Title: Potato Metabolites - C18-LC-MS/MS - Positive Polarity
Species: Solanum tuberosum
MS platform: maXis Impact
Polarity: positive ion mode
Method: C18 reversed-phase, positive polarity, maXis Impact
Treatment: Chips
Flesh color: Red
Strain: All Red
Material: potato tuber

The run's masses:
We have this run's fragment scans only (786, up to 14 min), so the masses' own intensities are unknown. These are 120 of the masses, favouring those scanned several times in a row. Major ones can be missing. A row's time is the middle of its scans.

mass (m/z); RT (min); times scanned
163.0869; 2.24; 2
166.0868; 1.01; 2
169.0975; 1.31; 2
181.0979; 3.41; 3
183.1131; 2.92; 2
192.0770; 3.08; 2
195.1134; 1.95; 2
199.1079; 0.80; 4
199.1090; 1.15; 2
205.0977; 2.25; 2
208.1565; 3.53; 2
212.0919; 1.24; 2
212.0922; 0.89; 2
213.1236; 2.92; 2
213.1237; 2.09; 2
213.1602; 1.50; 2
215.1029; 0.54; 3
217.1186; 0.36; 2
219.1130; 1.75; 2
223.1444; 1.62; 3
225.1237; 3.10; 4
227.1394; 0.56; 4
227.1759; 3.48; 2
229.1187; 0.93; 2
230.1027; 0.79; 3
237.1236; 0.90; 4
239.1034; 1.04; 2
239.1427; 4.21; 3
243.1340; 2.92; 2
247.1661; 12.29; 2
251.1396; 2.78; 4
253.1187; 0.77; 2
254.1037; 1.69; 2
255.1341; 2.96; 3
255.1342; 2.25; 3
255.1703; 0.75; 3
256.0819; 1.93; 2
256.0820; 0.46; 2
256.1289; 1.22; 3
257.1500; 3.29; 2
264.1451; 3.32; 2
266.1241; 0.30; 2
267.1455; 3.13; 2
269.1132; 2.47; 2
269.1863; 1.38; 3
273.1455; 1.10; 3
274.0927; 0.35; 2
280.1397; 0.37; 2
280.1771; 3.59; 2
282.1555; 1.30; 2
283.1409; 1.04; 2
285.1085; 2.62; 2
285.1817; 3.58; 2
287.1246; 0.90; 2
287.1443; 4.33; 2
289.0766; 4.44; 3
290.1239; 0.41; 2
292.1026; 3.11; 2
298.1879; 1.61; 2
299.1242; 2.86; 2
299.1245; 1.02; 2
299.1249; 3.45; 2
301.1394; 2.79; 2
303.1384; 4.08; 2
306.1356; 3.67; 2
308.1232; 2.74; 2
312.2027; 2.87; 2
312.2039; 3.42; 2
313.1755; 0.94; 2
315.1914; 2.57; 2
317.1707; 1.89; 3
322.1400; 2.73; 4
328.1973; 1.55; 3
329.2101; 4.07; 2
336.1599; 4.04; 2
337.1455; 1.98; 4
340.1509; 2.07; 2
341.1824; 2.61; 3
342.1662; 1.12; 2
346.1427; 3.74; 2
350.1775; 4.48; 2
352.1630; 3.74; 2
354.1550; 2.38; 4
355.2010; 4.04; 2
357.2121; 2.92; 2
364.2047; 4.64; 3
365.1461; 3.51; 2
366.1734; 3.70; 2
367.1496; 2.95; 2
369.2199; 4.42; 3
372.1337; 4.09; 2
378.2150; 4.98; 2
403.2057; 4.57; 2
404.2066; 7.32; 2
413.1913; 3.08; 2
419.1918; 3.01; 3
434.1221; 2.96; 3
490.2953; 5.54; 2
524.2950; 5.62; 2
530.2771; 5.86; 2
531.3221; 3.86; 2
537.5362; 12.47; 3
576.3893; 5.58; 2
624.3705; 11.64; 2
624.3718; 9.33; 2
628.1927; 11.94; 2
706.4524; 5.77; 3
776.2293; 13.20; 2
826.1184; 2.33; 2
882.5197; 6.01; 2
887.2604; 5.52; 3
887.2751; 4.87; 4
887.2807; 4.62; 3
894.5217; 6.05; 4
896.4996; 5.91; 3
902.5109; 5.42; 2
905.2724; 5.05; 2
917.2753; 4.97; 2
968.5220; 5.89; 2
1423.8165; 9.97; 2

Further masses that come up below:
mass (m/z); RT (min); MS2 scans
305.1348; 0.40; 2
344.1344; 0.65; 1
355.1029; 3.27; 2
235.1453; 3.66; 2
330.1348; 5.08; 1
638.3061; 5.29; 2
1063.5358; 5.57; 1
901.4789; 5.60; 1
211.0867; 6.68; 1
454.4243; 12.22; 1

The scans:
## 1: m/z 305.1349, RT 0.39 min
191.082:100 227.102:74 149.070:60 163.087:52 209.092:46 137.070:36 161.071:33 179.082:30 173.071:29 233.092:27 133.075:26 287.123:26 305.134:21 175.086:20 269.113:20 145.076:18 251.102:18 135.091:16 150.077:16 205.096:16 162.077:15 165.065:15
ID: C12H20N2O7, [M+H]+: Deoxyfructosazine or an isomer (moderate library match). OCC(O)C(O)Cc1cnc(C(O)C(O)C(O)CO)cn1.
Annotated peaks:
- 305.134 C12H21N2O7+ precursor
- 287.123 C12H19N2O6+
- 269.113 C12H17N2O5+
- 233.092 C12H13N2O3+
- 227.102 C10H15N2O4+
- 209.092 C10H13N2O3+
- 191.082 C10H11N2O2+
- 179.082 C9H11N2O2+
- 175.086 C10H11N2O+
- 173.071 C10H9N2O+
- 165.065 C8H9N2O2+
- 163.087 C9H11N2O+
- 161.071 C9H9N2O+
- 150.077 C5H12NO4+
- 149.070 C8H9N2O+
- 145.076 C9H9N2+
- 137.070 C7H9N2O+
- 135.091 C8H11N2+
- 133.075 C8H9N2+

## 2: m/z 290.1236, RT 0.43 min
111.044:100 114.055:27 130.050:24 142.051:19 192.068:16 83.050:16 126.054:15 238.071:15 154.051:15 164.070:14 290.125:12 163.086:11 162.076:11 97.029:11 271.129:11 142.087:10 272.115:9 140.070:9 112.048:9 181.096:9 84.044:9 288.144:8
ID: [M+H]+ of C12H19NO7; a weak lead is O=CC(NCc1ccc(CO)o1)C(O)C(O)C(O)CO or something close to it.
Possible structures for C12H19NO7 [M+H]+ (probability):
- O=CC(NCc1ccc(CO)o1)C(O)C(O)C(O)CO: 0.17
- not listed: 0.83
Annotated peaks:
- 290.125 C12H20NO7+ precursor
- 238.071 C11H12NO5+
- 164.070 C9H10NO2+
- 162.076 C6H12NO4+
- 154.051 C7H8NO3+
- 142.087 C7H12NO2+
- 142.051 C6H8NO3+
- 140.070 C7H10NO2+
- 130.050 C5H8NO3+
- 126.054 C6H8NO2+
- 114.055 C5H8NO2+
- 111.044 C6H7O2+
- 97.029 C5H5O2+
- 84.044 C4H6NO+
- 83.050 C5H7O+

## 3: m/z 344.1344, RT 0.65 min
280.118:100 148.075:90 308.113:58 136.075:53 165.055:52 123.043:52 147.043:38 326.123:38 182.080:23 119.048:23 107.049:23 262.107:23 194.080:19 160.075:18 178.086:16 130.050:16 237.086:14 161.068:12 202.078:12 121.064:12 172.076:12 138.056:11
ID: [M+H]+ of C15H21NO8; probably N-Fructosyl tyrosine, O=C(O)C(Cc1ccc(O)cc1)NCC1(O)OC(CO)C(O)C1O or a near isomer.
Possible structures for C15H21NO8 [M+H]+ (probability):
- N-(1-deoxy-fructopyranos-1-yl)-tyrosine betaine, O=C(O)C(Cc1ccc(O)cc1)NCC1(O)OCC(O)C(O)C1O: 0.16
- N-Fructosyl tyrosine, O=C(O)C(Cc1ccc(O)cc1)NCC1(O)OC(CO)C(O)C1O: 0.16
- O=C(O)C(Cc1ccc(O)cc1)NCC(=O)C(O)C(O)C(O)CO: 0.04
- not listed: 0.64
Annotated peaks:
- 326.123 C15H20NO7+
- 308.113 C15H18NO6+
- 280.118 C14H18NO5+
- 262.107 C14H16NO4+
- 194.080 C10H12NO3+
- 182.080 C9H12NO3+
- 178.086 C10H12NO2+
- 172.076 C11H10NO+
- 165.055 C9H9O3+
- 160.075 C10H10NO+
- 148.075 C9H10NO+
- 138.056 C7H8NO2+
- 136.075 C8H10NO+
- 130.050 C5H8NO3+
- 123.043 C7H7O2+
- 121.064 C8H9O+
- 119.048 C8H7O+
- 107.049 C7H7O+

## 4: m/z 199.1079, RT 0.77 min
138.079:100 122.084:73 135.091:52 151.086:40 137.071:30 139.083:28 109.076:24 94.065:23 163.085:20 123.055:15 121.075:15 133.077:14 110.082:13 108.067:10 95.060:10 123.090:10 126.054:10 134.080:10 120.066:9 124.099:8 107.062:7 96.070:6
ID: C9H15N2O3+; most likely C9H14N2O3 as [M+H]+. No structure assigned.
Annotated peaks:
- 151.086 C8H11N2O+
- 138.079 C7H10N2O+•
- 137.071 C7H9N2O+
- 135.091 C8H11N2+
- 134.080 C5H12NO3+
- 133.077 C8H9N2+
- 126.054 C6H8NO2+
- 123.090 C7H11N2+
- 123.055 C6H7N2O+
- 122.084 C7H10N2+•
- 121.075 C7H9N2+
- 120.066 C4H10NO3+
- 109.076 C6H9N2+
- 95.060 C5H7N2+
- 94.065 C6H8N+

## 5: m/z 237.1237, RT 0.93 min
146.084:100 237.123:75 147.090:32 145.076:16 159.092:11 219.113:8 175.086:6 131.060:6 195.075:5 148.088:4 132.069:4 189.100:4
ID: C12H17N2O3+; most likely C12H16N2O3 as [M+H]+. No structure assigned.
Annotated peaks:
- 237.123 C12H17N2O3+ precursor
- 219.113 C12H15N2O2+
- 195.075 C9H11N2O3+
- 175.086 C10H11N2O+
- 159.092 C10H11N2+
- 146.084 C9H10N2+•
- 145.076 C9H9N2+
- 131.060 C8H7N2+

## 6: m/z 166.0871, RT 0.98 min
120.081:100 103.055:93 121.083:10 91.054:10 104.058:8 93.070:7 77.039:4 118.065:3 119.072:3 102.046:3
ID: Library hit: Phenylalanine; C9H11NO2; [M+H]+; NC(Cc1ccccc1)C(=O)O.
Annotated peaks:
- 120.081 C8H10N+ phenylalanine immonium
- 103.055 C8H7+
- 93.070 C7H9+ from *Cc1ccccc1
- 91.054 C7H7+ benzyl/tropylium

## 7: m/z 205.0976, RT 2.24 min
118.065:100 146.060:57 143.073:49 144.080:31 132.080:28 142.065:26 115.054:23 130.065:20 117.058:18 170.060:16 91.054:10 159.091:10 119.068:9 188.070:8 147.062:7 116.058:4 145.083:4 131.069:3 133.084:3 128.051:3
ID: [M+H]+, C11H12N2O2, c1(CC(N)C(=O)O)c[nH]c2ccccc12, Tryptophan [level 2].
Annotated peaks:
- 188.070 C11H10NO2+
- 170.060 C11H8NO+
- 159.091 C10H11N2+ tryptophan immonium
- 146.060 C9H8NO+
- 144.080 C10H10N+
- 143.073 C10H9N+•
- 142.065 C10H8N+
- 132.080 C9H10N+ from *Cc1c[nH]c2ccccc12
- 130.065 C9H8N+ indolylmethyl (quinolinium)
- 118.065 C8H8N+ from *c1c[nH]c2ccccc12
- 117.058 C8H7N+•
- 115.054 C9H7+
- 91.054 C7H7+

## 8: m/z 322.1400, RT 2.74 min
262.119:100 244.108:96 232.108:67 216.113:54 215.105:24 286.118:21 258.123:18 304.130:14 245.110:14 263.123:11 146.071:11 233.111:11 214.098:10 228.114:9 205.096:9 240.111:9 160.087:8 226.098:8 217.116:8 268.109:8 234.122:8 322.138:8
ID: C15H20N3O5+; most likely C15H19N3O5 as [M+H]+. No structure assigned.
Annotated peaks:
- 322.138 C15H20N3O5+ precursor
- 304.130 C15H18N3O4+
- 286.118 C15H16N3O3+
- 268.109 C15H14N3O2+
- 262.119 C13H16N3O3+
- 258.123 C14H16N3O2+
- 244.108 C13H14N3O2+
- 240.111 C14H14N3O+
- 234.122 C12H16N3O2+
- 232.108 C12H14N3O2+
- 228.114 C13H14N3O+
- 226.098 C13H12N3O+
- 216.113 C12H14N3O+
- 215.105 C14H15O2+
- 214.098 C12H12N3O+
- 205.096 C11H13N2O2+
- 160.087 C9H10N3+
- 146.071 C8H8N3+

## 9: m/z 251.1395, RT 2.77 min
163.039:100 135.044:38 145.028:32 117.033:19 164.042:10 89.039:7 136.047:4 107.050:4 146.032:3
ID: [M+H]+ of C13H18N2O3; best candidate, uncertain: Caffeoyl putrescin, NCCCCNC(=O)C=Cc1ccc(O)c(O)c1.
Possible structures for C13H18N2O3 [M+H]+ (probability):
- Caffeoyl putrescin, NCCCCNC(=O)C=Cc1ccc(O)c(O)c1: 0.59
- not listed: 0.41
Annotated peaks:
- 163.039 C9H7O3+
- 135.044 C8H7O2+
- 117.033 C8H5O+
- 89.039 C7H5+

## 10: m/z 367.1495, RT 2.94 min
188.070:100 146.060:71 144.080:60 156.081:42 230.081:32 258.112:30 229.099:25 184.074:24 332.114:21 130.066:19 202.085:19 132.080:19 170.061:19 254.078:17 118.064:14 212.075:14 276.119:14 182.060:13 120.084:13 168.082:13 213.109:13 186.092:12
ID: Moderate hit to 1-beta-D-Glucopyranosyl-L-tryptophan, c12ccccc1n(C1OC(CO)C(O)C(O)C1O)cc2CC(N)C(=O)O; C17H22N2O7 as [M+H]+. The formula is firmer than the structure.
Annotated peaks:
- 332.114 C17H18NO6+
- 258.112 C15H16NO3+
- 230.081 C13H12NO3+
- 229.099 C13H13N2O2+
- 212.075 C6H14NO7+
- 202.085 C12H12NO2+
- 188.070 C11H10NO2+
- 186.092 C12H12NO+
- 182.060 C12H8NO+
- 168.082 C12H10N+
- 156.081 C11H10N+
- 146.060 C9H8NO+
- 144.080 C10H10N+
- 132.080 C9H10N+
- 130.066 C9H8N+
- 118.064 C8H8N+

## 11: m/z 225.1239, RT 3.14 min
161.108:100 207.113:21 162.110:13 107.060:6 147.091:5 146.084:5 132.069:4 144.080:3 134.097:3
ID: C11H17N2O3+; most likely C11H16N2O3 as [M+H]+. No structure assigned.
Annotated peaks:
- 207.113 C11H15N2O2+
- 161.108 C10H13N2+
- 147.091 C9H11N2+
- 107.060 C6H7N2+

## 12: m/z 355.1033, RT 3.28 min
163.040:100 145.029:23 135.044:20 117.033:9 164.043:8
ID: [M+H]+, C16H18O9, O=C(C=Cc1ccc(O)c(O)c1)OC1CC(O)(C(=O)O)CC(O)C1O, Chlorogenic Acid [level 2] Ambiguous: Cryptochlorogenic acid (O=C(C=Cc1ccc(O)c(O)c1)OC1C(O)CC(O)(C(=O)O)CC1O) fits too.
Annotated peaks:
- 163.040 C9H7O3+
- 145.029 C9H5O2+
- 135.044 C8H7O2+
- 117.033 C8H5O+

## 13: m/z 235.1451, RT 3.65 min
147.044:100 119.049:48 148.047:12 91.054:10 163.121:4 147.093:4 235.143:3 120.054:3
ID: Level 3: C13H18N2O2 | [M+H]+ | Coumaroyl putrescin or isomer | NCCCCNC(=O)C=Cc1ccc(O)cc1.
Annotated peaks:
- 235.143 C13H19N2O2+ precursor
- 147.044 C9H7O2+
- 119.049 C8H7O+
- 91.054 C7H7+

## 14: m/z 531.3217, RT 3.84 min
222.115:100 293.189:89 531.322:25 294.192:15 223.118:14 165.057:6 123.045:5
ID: [M+H]+ of C28H42N4O6, probably Kukoamine A, O=C(CCc1ccc(O)c(O)c1)NCCCNCCCCNCCCNC(=O)CCc1ccc(O)c(O)c1.
Possible structures for C28H42N4O6 [M+H]+ (probability):
- Kukoamine A, O=C(CCc1ccc(O)c(O)c1)NCCCNCCCCNCCCNC(=O)CCc1ccc(O)c(O)c1: 0.80
- Kukoamine B, NCCCN(CCCCNCCCNC(=O)CCc1ccc(O)c(O)c1)C(=O)CCc1ccc(O)c(O)c1: 0.14
- not listed: 0.06
Annotated peaks:
- 531.322 C28H43N4O6+ precursor
- 293.189 C21H25O+
- 222.115 C15H14N2+•
- 123.045 C7H7O2+ from *Cc1ccc(O)c(O)c1

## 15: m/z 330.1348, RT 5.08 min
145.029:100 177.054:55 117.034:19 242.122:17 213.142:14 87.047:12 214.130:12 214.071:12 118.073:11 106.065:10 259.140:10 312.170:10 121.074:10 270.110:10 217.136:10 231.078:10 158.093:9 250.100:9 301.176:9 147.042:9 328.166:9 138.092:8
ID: [M+H]+ of C18H19NO5; a weak lead is N-trans-Feruloyloctopamine, COc1cc(C=CC(=O)NCC(O)c2ccc(O)cc2)ccc1O or something close to it.
Possible structures for C18H19NO5 [M+H]+ (probability):
- N-trans-Feruloyloctopamine, COc1cc(C=CC(=O)NCC(O)c2ccc(O)cc2)ccc1O: 0.40
- COc1cc(C=CC(=O)NCc2ccc(O)c(OC)c2)ccc1O: 0.04
- not listed: 0.56
Annotated peaks:
- 214.071 C9H12NO5+
- 177.054 C10H9O3+
- 145.029 C9H5O2+
- 138.092 C8H12NO+
- 117.034 C8H5O+
- 106.065 C7H8N+

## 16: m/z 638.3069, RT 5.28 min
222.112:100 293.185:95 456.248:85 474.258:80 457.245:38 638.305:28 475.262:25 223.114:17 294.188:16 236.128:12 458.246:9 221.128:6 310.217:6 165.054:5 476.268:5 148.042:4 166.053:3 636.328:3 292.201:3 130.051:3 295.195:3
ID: [M+H]+ of C34H43N3O9; best candidate, uncertain: O=C(CCc1ccc(O)c(O)c1)NCCCCN(CCCNC(=O)CCc1ccc(O)c(O)c1)C(=O)CCc1ccc(O)c(O)c1.
Possible structures for C34H43N3O9 [M+H]+ (probability):
- O=C(CCc1ccc(O)c(O)c1)NCCCCN(CCCNC(=O)CCc1ccc(O)c(O)c1)C(=O)CCc1ccc(O)c(O)c1: 0.58
- not listed: 0.42
Annotated peaks:
- 638.305 C34H44N3O9+ precursor
- 476.268 C32H34N3O+
- 474.258 C25H36N3O6+
- 456.248 C25H34N3O5+
- 310.217 C21H28NO+
- 293.185 C16H25N2O3+
- 236.128 C13H18NO3+
- 222.112 C12H16NO3+
- 221.128 C12H17N2O2+
- 165.054 C9H9O3+

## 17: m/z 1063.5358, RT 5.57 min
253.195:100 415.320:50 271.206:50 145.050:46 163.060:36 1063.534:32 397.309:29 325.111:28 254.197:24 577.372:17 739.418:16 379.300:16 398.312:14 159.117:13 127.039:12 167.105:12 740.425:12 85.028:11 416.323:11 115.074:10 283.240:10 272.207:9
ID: [M+H-H2O]+ of C51H84O24; a weak lead is CC(CCC1(O)OC2CC3C4CC=C5CC(OC6OC(CO)C(OC7OC(CO)C(O)C(O)C7OC7OC(CO)C(O)C(O)C7O)C(O)C6O)CCC5(C)C4CCC3(C)C2C1C)COC1OC(CO)C(O)C(O)C1O or something close to it.
Annotated peaks:
- 1063.534 C51H83O23+ precursor
- 415.320 C27H43O3+
- 397.309 C27H41O2+
- 379.300 C27H39O+
- 325.111 C12H21O10+
- 283.240 C21H31+
- 271.206 C19H27O+
- 253.195 C19H25+
- 167.105 C10H15O2+
- 163.060 C6H11O5+
- 159.117 C12H15+
- 145.050 C6H9O4+
- 127.039 C6H7O3+
- 115.074 C6H11O2+
- 85.028 C4H5O2+

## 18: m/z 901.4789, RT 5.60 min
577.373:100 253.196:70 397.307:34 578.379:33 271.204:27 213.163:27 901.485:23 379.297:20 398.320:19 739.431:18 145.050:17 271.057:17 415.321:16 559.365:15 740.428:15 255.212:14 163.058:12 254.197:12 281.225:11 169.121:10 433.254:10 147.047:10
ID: [M+H-H2O]+ of C45H74O19; a weak lead is CC(CCC1(O)OC2CC3C4CC=C5CC(OC6OC(CO)C(OC7OC(CO)C(O)C(O)C7O)C(O)C6O)CCC5(C)C4CCC3(C)C2C1C)COC1OC(CO)C(O)C(O)C1O or something close to it.
Possible structures for C45H74O19 [M+H-H2O]+ (probability):
- CC(CCC1(O)OC2CC3C4CC=C5CC(OC6OC(CO)C(O)C(O)C6OC6OC(CO)C(O)C(O)C6O)CCC5(C)C4CCC3(C)C2C1C)COC1OC(CO)C(O)C(O)C1O: 0.04
- Melongoside O, CC(CCC1(O)OC2CC3C4CC=C5CC(OC6OC(CO)C(O)C(OC7OC(CO)C(O)C(O)C7O)C6O)CCC5(C)C4CCC3(C)C2C1C)COC1OC(CO)C(O)C(O)C1O: 0.04
- CC(CCC1(O)OC2CC3C4CC=C5CC(OC6OC(CO)C(OC7OC(CO)C(O)C(O)C7O)C(O)C6O)CCC5(C)C4CCC3(C)C2C1C)COC1OC(CO)C(O)C(O)C1O: 0.04
- not listed: 0.88
Annotated peaks:
- 901.485 C45H73O18+ precursor
- 740.428 C39H64O13+•
- 577.373 C33H53O8+
- 433.254 C32H33O+
- 415.321 C27H43O3+
- 398.320 C27H42O2+•
- 397.307 C27H41O2+
- 379.297 C27H39O+
- 281.225 C21H29+
- 271.204 C19H27O+
- 255.212 C19H27+
- 253.196 C19H25+
- 213.163 C16H21+
- 169.121 C10H17O2+
- 145.050 C6H9O4+

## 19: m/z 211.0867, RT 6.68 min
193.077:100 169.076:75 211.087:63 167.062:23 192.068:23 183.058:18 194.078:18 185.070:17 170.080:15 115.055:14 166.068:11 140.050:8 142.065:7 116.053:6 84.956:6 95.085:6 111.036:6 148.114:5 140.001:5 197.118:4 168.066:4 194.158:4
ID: C13H10N2O, seen as [M+H]+; assigned to 1-acetyl beta carboline, CC(=O)c1nccc2c1[nH]c1ccccc12.
Possible structures for C13H10N2O [M+H]+ (probability):
- 1-acetyl beta carboline, CC(=O)c1nccc2c1[nH]c1ccccc12: 0.90
- not listed: 0.10
Annotated peaks:
- 211.087 C13H11N2O+ precursor
- 193.077 C13H9N2+
- 192.068 C13H8N2+•
- 185.070 C11H9N2O+
- 169.076 C11H9N2+
- 142.065 C10H8N+
- 140.050 C10H6N+
- 115.055 C9H7+

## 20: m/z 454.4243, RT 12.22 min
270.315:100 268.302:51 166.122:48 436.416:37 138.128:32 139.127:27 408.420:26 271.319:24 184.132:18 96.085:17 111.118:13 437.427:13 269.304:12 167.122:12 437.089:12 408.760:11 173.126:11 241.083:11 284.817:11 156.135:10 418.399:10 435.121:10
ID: [M+H]+ of C28H55NO3; a weak lead is 10-(octadecylamino)-10-oxodecanoic acid, CCCCCCCCCCCCCCCCCCNC(=O)CCCCCCCCC(=O)O or something close to it. Likely class: Fatty Acyls.
Annotated peaks:
- 436.416 C28H54NO2+
- 408.420 C27H54NO+
- 270.315 C18H40N+
- 268.302 C18H38N+
- 184.132 C10H18NO2+
- 166.122 C10H16NO+
- 138.128 C9H16N+
- 111.118 C8H15+

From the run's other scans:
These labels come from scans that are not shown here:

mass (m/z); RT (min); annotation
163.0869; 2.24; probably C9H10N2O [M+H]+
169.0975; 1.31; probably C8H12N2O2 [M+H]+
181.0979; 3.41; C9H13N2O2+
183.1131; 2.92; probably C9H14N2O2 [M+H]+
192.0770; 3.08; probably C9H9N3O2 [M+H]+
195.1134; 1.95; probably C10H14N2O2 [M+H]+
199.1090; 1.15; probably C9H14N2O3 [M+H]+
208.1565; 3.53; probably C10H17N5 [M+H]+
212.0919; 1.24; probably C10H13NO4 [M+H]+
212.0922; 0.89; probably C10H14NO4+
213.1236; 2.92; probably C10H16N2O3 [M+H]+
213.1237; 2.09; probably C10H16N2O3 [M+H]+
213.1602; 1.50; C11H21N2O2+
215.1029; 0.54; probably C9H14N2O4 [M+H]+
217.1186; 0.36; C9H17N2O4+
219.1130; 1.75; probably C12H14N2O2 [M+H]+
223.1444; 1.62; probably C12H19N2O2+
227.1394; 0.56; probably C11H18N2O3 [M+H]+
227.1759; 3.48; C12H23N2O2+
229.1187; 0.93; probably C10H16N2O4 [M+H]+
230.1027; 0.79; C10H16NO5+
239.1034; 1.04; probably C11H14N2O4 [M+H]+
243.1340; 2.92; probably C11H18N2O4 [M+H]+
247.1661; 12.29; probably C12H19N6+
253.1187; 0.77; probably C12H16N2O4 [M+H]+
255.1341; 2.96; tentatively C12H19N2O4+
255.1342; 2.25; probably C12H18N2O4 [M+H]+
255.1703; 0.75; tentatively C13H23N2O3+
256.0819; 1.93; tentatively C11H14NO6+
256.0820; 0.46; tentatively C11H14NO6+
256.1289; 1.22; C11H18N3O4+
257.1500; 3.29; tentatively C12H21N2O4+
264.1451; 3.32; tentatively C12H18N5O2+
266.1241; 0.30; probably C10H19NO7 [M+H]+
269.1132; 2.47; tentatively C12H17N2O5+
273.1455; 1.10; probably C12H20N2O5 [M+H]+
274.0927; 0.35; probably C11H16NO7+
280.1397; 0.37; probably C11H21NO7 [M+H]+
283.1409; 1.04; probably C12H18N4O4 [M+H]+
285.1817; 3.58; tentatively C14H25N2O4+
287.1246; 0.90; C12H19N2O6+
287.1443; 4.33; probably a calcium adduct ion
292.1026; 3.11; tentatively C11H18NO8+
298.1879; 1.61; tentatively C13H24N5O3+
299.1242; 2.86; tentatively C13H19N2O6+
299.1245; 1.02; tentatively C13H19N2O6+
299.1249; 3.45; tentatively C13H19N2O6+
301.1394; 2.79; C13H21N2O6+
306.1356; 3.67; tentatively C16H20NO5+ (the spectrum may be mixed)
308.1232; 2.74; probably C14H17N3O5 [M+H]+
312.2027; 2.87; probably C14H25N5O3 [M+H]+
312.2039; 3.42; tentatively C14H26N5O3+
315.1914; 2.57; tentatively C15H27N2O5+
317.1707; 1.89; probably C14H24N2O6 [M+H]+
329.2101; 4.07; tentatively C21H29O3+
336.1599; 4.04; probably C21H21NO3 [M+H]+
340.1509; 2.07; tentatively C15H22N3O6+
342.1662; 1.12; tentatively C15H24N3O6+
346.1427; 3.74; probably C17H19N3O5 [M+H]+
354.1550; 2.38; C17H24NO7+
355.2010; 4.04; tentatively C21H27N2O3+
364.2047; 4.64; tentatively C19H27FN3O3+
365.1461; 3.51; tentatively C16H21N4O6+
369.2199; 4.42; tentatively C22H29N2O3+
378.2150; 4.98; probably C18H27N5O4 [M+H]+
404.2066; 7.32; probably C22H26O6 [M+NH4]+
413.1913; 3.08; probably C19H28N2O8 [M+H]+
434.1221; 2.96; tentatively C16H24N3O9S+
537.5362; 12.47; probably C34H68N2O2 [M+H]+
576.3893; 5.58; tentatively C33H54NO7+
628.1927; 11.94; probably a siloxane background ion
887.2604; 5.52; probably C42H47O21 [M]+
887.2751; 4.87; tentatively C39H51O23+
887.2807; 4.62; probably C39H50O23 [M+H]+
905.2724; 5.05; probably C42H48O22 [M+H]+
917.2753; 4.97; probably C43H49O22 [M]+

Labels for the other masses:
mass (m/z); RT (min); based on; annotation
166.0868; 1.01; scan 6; putatively Phenylalanine, C9H11NO2 [M+H]+
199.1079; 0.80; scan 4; probably C9H14N2O3 [M+H]+
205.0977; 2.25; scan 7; putatively Tryptophan, C11H12N2O2 [M+H]+
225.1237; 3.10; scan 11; probably C11H16N2O3 [M+H]+
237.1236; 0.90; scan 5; probably C12H16N2O3 [M+H]+
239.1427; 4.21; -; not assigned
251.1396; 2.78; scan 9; tentatively Caffeoyl putrescin, C13H18N2O3 [M+H]+
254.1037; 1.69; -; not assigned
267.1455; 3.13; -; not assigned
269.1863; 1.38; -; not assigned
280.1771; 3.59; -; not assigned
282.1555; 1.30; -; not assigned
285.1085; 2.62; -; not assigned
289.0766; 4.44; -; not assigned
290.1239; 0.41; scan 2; tentatively O=CC(NCc1ccc(CO)o1)C(O)C(O)C(O)CO or an isomer, C12H19NO7 [M+H]+
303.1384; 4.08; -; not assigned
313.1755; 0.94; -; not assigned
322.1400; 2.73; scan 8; probably C15H19N3O5 [M+H]+
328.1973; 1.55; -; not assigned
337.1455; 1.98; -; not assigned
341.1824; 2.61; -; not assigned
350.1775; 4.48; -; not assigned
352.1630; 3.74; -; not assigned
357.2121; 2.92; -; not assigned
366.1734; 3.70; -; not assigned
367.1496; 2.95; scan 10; tentatively 1-beta-D-Glucopyranosyl-L-tryptophan or an isomer, C17H22N2O7 [M+H]+
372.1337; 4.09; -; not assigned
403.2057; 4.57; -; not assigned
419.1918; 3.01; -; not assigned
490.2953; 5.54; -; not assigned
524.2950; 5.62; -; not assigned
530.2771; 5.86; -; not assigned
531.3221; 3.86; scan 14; likely Kukoamine A, C28H42N4O6 [M+H]+
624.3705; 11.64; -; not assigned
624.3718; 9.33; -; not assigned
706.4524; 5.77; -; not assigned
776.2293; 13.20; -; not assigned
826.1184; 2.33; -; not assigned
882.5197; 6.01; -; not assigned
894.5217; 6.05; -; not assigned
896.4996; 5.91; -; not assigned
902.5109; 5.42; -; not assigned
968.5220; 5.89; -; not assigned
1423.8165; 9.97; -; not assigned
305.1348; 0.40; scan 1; tentatively Deoxyfructosazine or an isomer, C12H20N2O7 [M+H]+
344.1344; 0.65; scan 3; likely N-Fructosyl tyrosine or an isomer, C15H21NO8 [M+H]+
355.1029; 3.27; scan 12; putatively Chlorogenic Acid or an isomer, C16H18O9 [M+H]+
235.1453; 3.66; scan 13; tentatively Coumaroyl putrescin or an isomer, C13H18N2O2 [M+H]+
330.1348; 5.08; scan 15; tentatively N-trans-Feruloyloctopamine or an isomer, C18H19NO5 [M+H]+
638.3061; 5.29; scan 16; tentatively O=C(CCc1ccc(O)c(O)c1)NCCCCN(CCCNC(=O)CCc1ccc(O)c(O)c1)C(=O)CCc1ccc(O)c(O)c1, C34H43N3O9 [M+H]+
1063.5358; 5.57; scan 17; tentatively CC(CCC1(O)OC2CC3C4CC=C5CC(OC6OC(CO)C(OC7OC(CO)C(O)C(O)C7OC7OC(CO)C(O)C(O)C7O)C(O)C6O)CCC5(C)C4CCC3(C)C2C1C)COC1OC(CO)C(O)C(O)C1O or an isomer, C51H84O24 [M+H-H2O]+
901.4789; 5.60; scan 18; tentatively CC(CCC1(O)OC2CC3C4CC=C5CC(OC6OC(CO)C(OC7OC(CO)C(O)C(O)C7O)C(O)C6O)CCC5(C)C4CCC3(C)C2C1C)COC1OC(CO)C(O)C(O)C1O or an isomer, C45H74O19 [M+H-H2O]+
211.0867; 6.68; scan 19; 1-acetyl beta carboline, C13H10N2O [M+H]+
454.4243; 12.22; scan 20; tentatively 10-(octadecylamino)-10-oxodecanoic acid or an isomer, C28H55NO3 [M+H]+, usually a lab contaminant

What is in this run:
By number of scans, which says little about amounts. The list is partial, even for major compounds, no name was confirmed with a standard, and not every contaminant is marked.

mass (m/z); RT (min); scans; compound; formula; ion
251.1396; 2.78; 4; tentatively Caffeoyl putrescin; C13H18N2O3; [M+H]+
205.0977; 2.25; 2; putatively Tryptophan; C11H12N2O2; [M+H]+
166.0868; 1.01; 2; putatively Phenylalanine; C9H11NO2; [M+H]+
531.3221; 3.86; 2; likely Kukoamine A; C28H42N4O6; [M+H]+
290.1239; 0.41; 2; tentatively O=CC(NCc1ccc(CO)o1)C(O)C(O)C(O)CO or an isomer; C12H19NO7; [M+H]+
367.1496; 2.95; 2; tentatively 1-beta-D-Glucopyranosyl-L-tryptophan or an isomer; C17H22N2O7; [M+H]+
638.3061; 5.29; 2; tentatively O=C(CCc1ccc(O)c(O)c1)NCCCCN(CCCNC(=O)CCc1ccc(O)c(O)c1)C(=O)CCc1ccc(O)c(O)c1; C34H43N3O9; [M+H]+
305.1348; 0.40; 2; tentatively Deoxyfructosazine or an isomer; C12H20N2O7; [M+H]+
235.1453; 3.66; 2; tentatively Coumaroyl putrescin or an isomer; C13H18N2O2; [M+H]+
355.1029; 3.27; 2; putatively Chlorogenic Acid or an isomer; C16H18O9; [M+H]+
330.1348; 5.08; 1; tentatively N-trans-Feruloyloctopamine or an isomer; C18H19NO5; [M+H]+
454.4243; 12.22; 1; tentatively 10-(octadecylamino)-10-oxodecanoic acid or an isomer, usually a lab contaminant; C28H55NO3; [M+H]+
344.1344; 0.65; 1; likely N-Fructosyl tyrosine or an isomer; C15H21NO8; [M+H]+
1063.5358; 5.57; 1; tentatively CC(CCC1(O)OC2CC3C4CC=C5CC(OC6OC(CO)C(OC7OC(CO)C(O)C(O)C7OC7OC(CO)C(O)C(O)C7O)C(O)C6O)CCC5(C)C4CCC3(C)C2C1C)COC1OC(CO)C(O)C(O)C1O or an isomer; C51H84O24; [M+H-H2O]+
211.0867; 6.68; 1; 1-acetyl beta carboline; C13H10N2O; [M+H]+
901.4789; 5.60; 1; tentatively CC(CCC1(O)OC2CC3C4CC=C5CC(OC6OC(CO)C(OC7OC(CO)C(O)C(O)C7O)C(O)C6O)CCC5(C)C4CCC3(C)C2C1C)COC1OC(CO)C(O)C(O)C1O or an isomer; C45H74O19; [M+H-H2O]+